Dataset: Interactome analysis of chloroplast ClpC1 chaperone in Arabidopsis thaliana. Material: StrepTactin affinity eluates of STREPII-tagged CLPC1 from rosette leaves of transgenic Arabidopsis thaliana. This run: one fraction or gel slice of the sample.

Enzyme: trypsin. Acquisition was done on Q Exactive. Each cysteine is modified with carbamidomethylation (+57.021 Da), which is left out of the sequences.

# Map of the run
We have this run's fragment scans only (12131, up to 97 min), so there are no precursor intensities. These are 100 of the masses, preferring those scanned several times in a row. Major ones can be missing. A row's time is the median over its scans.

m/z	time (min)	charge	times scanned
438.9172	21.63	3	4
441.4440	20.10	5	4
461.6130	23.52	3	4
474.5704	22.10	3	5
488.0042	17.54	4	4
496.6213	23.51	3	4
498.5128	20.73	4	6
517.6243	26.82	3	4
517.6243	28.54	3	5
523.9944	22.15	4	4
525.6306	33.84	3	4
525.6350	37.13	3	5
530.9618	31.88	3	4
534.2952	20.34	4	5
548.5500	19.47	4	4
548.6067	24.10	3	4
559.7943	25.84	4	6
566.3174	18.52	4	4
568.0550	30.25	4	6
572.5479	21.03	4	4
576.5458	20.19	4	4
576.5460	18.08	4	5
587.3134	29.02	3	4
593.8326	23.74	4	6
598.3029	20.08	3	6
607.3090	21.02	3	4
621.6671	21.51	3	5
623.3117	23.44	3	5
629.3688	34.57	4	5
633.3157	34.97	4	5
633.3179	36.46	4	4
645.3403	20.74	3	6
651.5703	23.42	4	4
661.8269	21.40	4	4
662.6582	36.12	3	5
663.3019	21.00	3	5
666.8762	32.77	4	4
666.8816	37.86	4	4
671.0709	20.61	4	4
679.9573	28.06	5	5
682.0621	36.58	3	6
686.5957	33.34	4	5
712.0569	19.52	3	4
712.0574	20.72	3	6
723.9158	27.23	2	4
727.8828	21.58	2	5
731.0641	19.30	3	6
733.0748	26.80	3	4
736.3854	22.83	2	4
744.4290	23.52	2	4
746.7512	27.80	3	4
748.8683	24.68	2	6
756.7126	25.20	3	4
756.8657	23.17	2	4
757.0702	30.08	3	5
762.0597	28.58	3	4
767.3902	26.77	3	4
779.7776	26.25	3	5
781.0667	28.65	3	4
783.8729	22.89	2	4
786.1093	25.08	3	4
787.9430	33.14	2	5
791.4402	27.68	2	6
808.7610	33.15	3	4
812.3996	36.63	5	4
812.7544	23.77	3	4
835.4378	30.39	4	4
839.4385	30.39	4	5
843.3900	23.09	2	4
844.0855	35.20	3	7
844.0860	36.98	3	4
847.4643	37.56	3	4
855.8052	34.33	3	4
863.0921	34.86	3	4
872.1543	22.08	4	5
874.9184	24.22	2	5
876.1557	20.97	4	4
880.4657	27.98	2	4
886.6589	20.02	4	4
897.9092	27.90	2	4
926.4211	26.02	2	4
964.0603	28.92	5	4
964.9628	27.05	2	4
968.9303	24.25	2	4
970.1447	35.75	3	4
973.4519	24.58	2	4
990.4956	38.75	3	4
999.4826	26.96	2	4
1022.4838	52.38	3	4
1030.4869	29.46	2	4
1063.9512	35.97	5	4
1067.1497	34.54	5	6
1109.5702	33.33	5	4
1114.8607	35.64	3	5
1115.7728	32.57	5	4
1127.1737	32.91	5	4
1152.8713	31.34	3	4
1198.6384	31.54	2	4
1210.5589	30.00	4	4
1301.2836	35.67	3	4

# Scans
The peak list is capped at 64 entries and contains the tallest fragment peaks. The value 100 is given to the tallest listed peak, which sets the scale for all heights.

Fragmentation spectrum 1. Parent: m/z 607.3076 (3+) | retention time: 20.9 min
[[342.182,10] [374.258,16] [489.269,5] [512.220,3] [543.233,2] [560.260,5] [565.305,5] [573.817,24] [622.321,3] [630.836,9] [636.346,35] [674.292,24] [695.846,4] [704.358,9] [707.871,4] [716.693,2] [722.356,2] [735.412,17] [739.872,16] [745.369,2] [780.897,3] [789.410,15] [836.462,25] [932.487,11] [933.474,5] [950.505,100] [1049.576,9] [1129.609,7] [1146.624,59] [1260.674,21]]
Proposed sequence: NQVAM(+15.99)NPVNTVFDAKR
Chance of being right: 0.99
Not ruled out: none found
Labelled peaks: 950.505 is y8 | 1146.624 is y10 | 636.346 is y5 | 836.462 is y7 | 674.292 is b6 | 573.817 is y10^2 | 1260.674 is y11 | 735.412 is y6 | 739.872 is y13^2 | 374.258 is y3 | 789.410 is y14^2 | 932.487 is y8-18 | 342.182 is b3 | 1049.576 is y9 | 630.836 is y11^2 | 704.358 is y12^2 | 1129.609 is y10-17 | 489.269 is y4 | 560.260 is b5 | 933.474 is y8-17 | 565.305 is y10-17^2 | 695.846 is y12-17^2 | 707.871 is y13-64^2 | 622.321 is y11-17^2 | 780.897 is y14-17^2 | 543.233 is b5-17

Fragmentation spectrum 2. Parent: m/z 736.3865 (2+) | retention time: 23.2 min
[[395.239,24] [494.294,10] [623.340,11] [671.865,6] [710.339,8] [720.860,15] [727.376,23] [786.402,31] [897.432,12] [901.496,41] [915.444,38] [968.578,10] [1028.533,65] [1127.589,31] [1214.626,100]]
Proposed sequence: EKSVLEYEVTFK
Chance of being right: 0.99
Not ruled out: none found
Labelled peaks: 1214.626 is y10 | 1028.533 is y8 | 915.444 is y7 | 1127.589 is y9 | 786.402 is y6 | 727.376 is parent-18^2 | 897.432 is y7-18 | 623.340 is y5 | 494.294 is y4 | 671.865 is y11^2

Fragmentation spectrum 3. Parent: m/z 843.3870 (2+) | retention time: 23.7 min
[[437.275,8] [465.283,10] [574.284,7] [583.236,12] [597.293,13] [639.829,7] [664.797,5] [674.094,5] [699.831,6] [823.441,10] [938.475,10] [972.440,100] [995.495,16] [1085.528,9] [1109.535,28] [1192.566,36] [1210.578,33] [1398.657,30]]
Proposed sequence: (+42.01)-GSTPTDLPGEDVADNR
Chance of being right: 0.90
Not ruled out: none found
Labelled peaks: 972.440 is y9 | 1398.657 is y13 | 583.236 is b6-18 | 1085.528 is y10 | 699.831 is y13^2

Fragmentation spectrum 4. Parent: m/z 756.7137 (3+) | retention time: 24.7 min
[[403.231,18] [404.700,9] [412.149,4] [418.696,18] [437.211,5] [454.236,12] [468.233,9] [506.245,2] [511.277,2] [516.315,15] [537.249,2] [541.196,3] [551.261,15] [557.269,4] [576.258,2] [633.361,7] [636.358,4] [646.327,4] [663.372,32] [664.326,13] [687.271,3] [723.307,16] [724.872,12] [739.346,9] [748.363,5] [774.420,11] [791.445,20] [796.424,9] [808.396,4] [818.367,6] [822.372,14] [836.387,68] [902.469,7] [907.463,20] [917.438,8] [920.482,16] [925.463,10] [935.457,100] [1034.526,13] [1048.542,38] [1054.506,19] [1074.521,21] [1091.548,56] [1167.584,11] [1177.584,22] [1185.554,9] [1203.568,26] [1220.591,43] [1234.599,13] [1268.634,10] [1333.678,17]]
Proposed sequence: LHHLHHCRENQCTSVLVK
Chance of being right: 0.40
Not ruled out: none found
Labelled peaks: 935.457 is b7 | 1091.548 is b8 | 1220.591 is b9 | 1048.542 is y9 | 1203.568 is b9-17 | 1177.584 is y10 | 1074.521 is b8-17 | 1333.678 is y11 | 468.233 is b7^2 | 917.438 is b7-18
Probably co-isolated: M(+15.99)PTLEEYGTNLTK/2 at m/z 756.87, with 633.361 is y6 | 796.424 is y7 | 925.463 is y8 | 1054.506 is y9 | 1268.634 is y11

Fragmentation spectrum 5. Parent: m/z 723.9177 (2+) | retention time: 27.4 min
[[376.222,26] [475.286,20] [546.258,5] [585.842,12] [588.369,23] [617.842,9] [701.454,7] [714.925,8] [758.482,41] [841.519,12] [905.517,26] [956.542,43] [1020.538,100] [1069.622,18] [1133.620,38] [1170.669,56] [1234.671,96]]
Proposed sequence: VITLDM(+15.99)GLLVAGTK
Chance of being right: 0.99
Not ruled out: none found
Labelled peaks: 1020.538 is y10 | 1234.671 is y12 | 1170.669 is y12-64 | 956.542 is y10-64 | 758.482 is y8 | 1133.620 is y11 | 905.517 is y9 | 376.222 is y4 | 588.369 is y6 | 475.286 is y5 | 1069.622 is y11-64 | 585.842 is y12-64^2 | 841.519 is y9-64 | 617.842 is y12^2 | 701.454 is y7

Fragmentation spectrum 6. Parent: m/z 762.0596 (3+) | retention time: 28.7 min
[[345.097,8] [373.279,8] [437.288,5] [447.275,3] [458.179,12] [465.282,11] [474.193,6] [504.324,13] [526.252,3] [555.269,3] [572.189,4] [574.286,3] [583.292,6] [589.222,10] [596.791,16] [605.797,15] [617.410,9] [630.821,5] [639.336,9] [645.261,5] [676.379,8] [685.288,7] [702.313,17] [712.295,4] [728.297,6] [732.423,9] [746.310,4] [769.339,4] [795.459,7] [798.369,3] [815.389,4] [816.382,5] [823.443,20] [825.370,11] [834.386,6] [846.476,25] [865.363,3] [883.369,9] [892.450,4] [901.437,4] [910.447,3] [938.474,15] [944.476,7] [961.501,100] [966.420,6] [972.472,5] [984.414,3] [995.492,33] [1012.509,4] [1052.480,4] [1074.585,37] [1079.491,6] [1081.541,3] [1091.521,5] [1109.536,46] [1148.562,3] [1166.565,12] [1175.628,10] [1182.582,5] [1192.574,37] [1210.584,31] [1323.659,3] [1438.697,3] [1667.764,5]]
Proposed sequence: IITHPNFN(+0.98)GNTLDNDIMLIK
Chance of being right: 0.99
Not ruled out: none found
Labelled peaks: 961.501 is y8 | 1109.536 is b10 | 1074.585 is y9 | 1192.574 is b11-18 | 995.492 is b9 | 1210.584 is b11 | 846.476 is y7 | 823.443 is b7 | 596.791 is b11-18^2 | 605.797 is b11^2 | 938.474 is b8 | 504.324 is y4 | 825.370 is b15-18^2 | 465.282 is b4 | 1175.628 is y10 | 617.410 is y5 | 732.423 is y6 | 676.379 is b6 | 373.279 is y3 | 944.476 is y8-17 | 834.386 is b15^2 | 437.288 is a4 | 1182.582 is a11 | 645.261 is int. PNFN(+0.98)GN | 1667.764 is b15 | 1091.521 is b10-18 | 901.437 is y16-18^2 | 447.275 is b4-18 | 1438.697 is b13 | 555.269 is b10^2 | 1323.659 is b12 | 1081.541 is a10 | 910.447 is y16^2

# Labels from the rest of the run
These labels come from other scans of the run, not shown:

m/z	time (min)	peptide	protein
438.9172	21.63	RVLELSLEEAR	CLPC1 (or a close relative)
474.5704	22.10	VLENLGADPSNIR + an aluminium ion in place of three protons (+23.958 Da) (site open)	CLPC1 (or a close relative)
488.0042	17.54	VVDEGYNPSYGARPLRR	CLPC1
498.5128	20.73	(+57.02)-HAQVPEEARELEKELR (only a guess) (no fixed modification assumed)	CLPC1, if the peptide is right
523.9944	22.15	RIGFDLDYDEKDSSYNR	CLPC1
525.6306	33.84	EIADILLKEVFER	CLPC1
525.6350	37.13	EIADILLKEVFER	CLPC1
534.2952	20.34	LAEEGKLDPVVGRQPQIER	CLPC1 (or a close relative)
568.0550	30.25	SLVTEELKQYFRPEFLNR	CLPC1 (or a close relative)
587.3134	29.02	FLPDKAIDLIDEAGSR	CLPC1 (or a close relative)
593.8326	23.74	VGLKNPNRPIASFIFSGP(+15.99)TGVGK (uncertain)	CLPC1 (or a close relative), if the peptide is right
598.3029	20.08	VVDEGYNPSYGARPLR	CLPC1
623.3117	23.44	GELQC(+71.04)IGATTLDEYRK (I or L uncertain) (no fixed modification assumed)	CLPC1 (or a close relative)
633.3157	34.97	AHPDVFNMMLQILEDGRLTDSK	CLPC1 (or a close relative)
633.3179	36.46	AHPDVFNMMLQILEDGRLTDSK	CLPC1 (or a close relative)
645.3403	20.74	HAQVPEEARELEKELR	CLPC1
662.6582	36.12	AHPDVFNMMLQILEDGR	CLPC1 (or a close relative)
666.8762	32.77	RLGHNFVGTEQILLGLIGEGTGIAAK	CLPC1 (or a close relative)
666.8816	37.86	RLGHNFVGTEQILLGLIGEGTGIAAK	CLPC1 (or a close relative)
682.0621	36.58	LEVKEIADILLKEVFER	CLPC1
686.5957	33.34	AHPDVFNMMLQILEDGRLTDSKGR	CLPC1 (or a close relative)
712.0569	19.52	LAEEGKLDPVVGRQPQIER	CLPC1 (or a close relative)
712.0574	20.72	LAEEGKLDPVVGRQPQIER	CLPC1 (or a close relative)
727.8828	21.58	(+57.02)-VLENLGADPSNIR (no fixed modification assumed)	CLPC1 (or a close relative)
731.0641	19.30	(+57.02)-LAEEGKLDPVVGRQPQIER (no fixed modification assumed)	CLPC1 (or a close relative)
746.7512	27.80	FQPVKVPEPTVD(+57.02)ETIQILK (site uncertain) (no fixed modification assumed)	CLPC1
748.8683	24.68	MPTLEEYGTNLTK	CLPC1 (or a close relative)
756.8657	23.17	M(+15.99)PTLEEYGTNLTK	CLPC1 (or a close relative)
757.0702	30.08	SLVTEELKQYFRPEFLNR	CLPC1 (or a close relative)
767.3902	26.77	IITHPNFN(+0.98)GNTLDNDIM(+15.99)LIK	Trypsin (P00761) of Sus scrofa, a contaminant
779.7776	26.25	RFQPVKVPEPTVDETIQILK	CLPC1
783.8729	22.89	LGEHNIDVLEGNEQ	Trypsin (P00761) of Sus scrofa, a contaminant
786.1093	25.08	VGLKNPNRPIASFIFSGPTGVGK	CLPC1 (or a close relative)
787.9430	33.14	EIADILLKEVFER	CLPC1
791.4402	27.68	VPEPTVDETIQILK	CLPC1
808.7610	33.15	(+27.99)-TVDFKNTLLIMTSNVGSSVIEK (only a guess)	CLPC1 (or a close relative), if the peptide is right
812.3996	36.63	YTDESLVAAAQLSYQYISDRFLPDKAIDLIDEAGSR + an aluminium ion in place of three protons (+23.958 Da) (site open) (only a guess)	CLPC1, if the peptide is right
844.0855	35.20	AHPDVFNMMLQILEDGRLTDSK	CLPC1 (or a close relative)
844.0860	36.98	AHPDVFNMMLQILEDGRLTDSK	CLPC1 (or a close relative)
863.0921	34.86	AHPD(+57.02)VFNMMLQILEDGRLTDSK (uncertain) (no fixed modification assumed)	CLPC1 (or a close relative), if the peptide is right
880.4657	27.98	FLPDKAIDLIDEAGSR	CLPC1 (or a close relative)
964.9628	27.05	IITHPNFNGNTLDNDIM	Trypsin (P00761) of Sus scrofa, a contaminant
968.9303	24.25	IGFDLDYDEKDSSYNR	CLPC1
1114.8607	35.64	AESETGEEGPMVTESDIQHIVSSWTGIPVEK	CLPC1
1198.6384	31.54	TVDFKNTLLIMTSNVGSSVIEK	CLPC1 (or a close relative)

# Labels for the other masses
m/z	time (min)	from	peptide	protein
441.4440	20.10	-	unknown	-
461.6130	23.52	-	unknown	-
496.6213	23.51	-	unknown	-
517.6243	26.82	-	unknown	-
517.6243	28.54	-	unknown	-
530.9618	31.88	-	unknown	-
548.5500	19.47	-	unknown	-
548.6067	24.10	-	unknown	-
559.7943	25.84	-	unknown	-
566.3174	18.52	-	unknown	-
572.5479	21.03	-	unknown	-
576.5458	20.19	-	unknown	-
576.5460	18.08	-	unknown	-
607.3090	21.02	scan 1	NQVAM(+15.99)NPVNTVFDAKR	HSP70-1 (or a close relative)
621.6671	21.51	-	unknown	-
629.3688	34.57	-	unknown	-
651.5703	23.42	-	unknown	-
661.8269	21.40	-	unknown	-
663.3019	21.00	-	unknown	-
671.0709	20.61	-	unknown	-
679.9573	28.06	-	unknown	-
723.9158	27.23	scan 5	VITLDM(+15.99)GLLVAGTK	CLPC1 (or a close relative)
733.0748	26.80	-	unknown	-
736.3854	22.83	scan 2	EKSVLEYEVTFK	SBT1.4
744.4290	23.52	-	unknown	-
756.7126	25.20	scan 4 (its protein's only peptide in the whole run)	LHHLHHCRENQCTSVLVK (only a guess)	hypothetical protein (A0A7G2EU65), if the peptide is right (rests on one peptide)
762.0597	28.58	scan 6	IITHPNFN(+0.98)GNTLDNDIMLIK	Trypsin (P00761) of Sus scrofa, a contaminant
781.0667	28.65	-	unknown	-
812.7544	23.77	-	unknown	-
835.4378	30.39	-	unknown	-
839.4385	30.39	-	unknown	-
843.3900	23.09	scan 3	(+42.01)-GSTPTDLPGEDVADNR	NADP-ME2
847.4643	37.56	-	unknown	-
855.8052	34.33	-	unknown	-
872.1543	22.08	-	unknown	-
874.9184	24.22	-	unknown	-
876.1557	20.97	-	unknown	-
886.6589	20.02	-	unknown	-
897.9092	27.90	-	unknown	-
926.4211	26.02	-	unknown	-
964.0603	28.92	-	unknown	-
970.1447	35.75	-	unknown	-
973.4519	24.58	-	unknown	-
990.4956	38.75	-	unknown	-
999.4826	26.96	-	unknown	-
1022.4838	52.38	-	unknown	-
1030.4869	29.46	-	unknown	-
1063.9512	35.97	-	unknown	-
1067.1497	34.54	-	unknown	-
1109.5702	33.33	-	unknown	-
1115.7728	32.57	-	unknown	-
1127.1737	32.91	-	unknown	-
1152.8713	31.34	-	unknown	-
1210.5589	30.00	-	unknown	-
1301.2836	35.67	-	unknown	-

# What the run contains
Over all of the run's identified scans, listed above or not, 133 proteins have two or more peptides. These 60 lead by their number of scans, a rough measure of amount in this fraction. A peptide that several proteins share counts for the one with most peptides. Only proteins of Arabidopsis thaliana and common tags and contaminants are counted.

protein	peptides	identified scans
Chaperone protein ClpC1, chloroplastic (CLPC1, Q9FI56)	138	1503
Trypsin (P00761, Sus scrofa), a common contaminant	21	100
Heat shock 70 kDa protein 6, chloroplastic (HSP70-6, Q9STW6)	27	82
ATP synthase subunit alpha, chloroplastic (atpA, P56757)	23	46
Heat shock 70 kDa protein 1 (HSP70-1, P22953)	20	46
Chaperonin 60 subunit alpha 1, chloroplastic (CPN60A1, P21238)	22	34
Chaperonin 60 subunit beta 1, chloroplastic (CPN60B1, P21240)	19	27
Heat shock 70 kDa protein 10, mitochondrial (HSP70-10, Q9LDZ0)	12	23
Heat shock protein 90-5, chloroplastic (HSP90-5, Q9SIF2)	18	21
V-type proton ATPase catalytic subunit A (VHA-A, O23654)	15	21
Protein EXECUTER 2, chloroplastic (EX2, Q94AT5)	13	21
Chaperone protein ClpC2, chloroplastic (CLPC2, Q9SXJ7)	16	20
Ribulose bisphosphate carboxylase/oxygenase activase, chloroplastic (RCA, P10896)	13	20
Putative elongation factor TypA-like SVR3, chloroplastic (SVR3, F4K410)	11	20
Heat shock 70 kDa protein BIP1 (BIP1, Q9LKR3)	13	18
Subtilisin-like protease SBT1.7 (SBT1.7, O65351)	10	17
Subtilisin-like protease SBT1.4 (SBT1.4, Q9LVJ1)	9	17
5-methyltetrahydropteroyltriglutamate--homocysteine methyltransferase 1 (MS1, O50008)	13	16
DEAD-box ATP-dependent RNA helicase 37 (RH37, Q84W89)	12	16
Subtilisin-like protease SBT1.8 (SBT1.8, Q9ZUF6)	10	16
Transketolase-1, chloroplastic (TKL-1, Q8RWV0)	12	15
Heat shock 70 kDa protein 3 (HSP70-3, O65719)	11	15
At4g22010 (SKS4, O65449)	8	15
Chaperonin CPN60, mitochondrial (CPN60, P29197)	9	14
Myrosinase 2 (TGG2, Q9C5C2)	11	13
ATP synthase subunit alpha, mitochondrial (ATPA, P92549)	9	13
Subtilisin-like protease SBT1.6 (SBT1.6, O49607)	7	13
Threonine--tRNA ligase, chloroplastic/mitochondrial 2 (EMB2761, F4IFC5)	10	12
Elongation factor 2 (LOS1, Q9ASR1)	10	12
Heat shock 70 kDa protein 7, chloroplastic (HSP70-7, Q9LTX9)	8	12
Heat shock protein 90-2 (HSP90-2, P55737) (or a close relative)	9	11
DEAD-box ATP-dependent RNA helicase 3, chloroplastic (RH3, Q8L7S8)	7	11
26S proteasome non-ATPase regulatory subunit 3 homolog A (RPN3A, Q9LNU4)	8	10
2-isopropylmalate synthase 1, chloroplastic (IPMS1, Q9LPR4)	8	10
Protein EXECUTER 1, chloroplastic (EX1, Q93YW0)	7	9
Flocculation protein (DUF1296) (At3g07660, Q0WUY5)	6	9
Chaperone protein ClpD, chloroplastic (CLPD, P42762)	7	8
Protein HIGH CHLOROPHYLL FLUORESCENCE PHENOTYPE 173, chloroplastic (HCF173, Q8W4D6)	7	8
Elongation factor 1-alpha 1 (A1, P0DH99)	5	8
Protoporphyrinogen oxidase 1, chloroplastic (PPOX1, P55826)	7	7
Glucose-6-phosphate 1-dehydrogenase 1, chloroplastic (G6PD1, Q43727)	7	7
Trigger factor-like protein TIG, Chloroplastic (TIG, Q8S9L5)	6	7
Pyrophosphate--fructose 6-phosphate 1-phosphotransferase subunit alpha 1 (PFP-ALPHA1, Q9SYP2)	6	7
Keratin, type II cytoskeletal 1 (KRT1, P04264, Homo sapiens), a common contaminant	6	7
Tubulin beta-4 chain (TUBB4, P24636) (or a close relative)	5	7
Heat shock 70 kDa protein 4 (HSP70-4, Q9LHA8)	5	7
Cell division control protein 48 homolog A (CDC48A, P54609) (or a close relative)	6	6
Tubulin alpha-2 chain (TUBA2, B9DGT7) (or a close relative)	5	6
Myrosinase 1 (TGG1, P37702)	5	6
Elongation factor Tu, chloroplastic (TUFA, P17745)	5	6
Translation factor GUF1 homolog, chloroplastic (At5g08650, Q9FNM5)	5	6
Formate--tetrahydrofolate ligase (THFS, Q9SPK5)	5	5
Acetolactate synthase, chloroplastic (ALS, P17597)	5	5
ABC transporter E family member 2 (ABCE2, Q8LPJ4)	5	5
Heat shock 70 kDa protein 9, mitochondrial (HSP70-9, Q8GUM2)	5	5
Glyceraldehyde-3-phosphate dehydrogenase GAPA1, chloroplastic (GAPA1, P25856) (or a close relative)	5	5
Lipoxygenase 2, chloroplastic (LOX2, P38418)	4	5
Pentatricopeptide repeat-containing protein At4g16390, chloroplastic (P67, Q8GWE0)	4	5
Protein PLASTID TRANSCRIPTIONALLY ACTIVE 10 (PTAC10, F4JF21)	4	5
Acetyl-coenzyme A carboxylase carboxyl transferase subunit alpha, chloroplastic (CAC3, Q9LD43)	4	5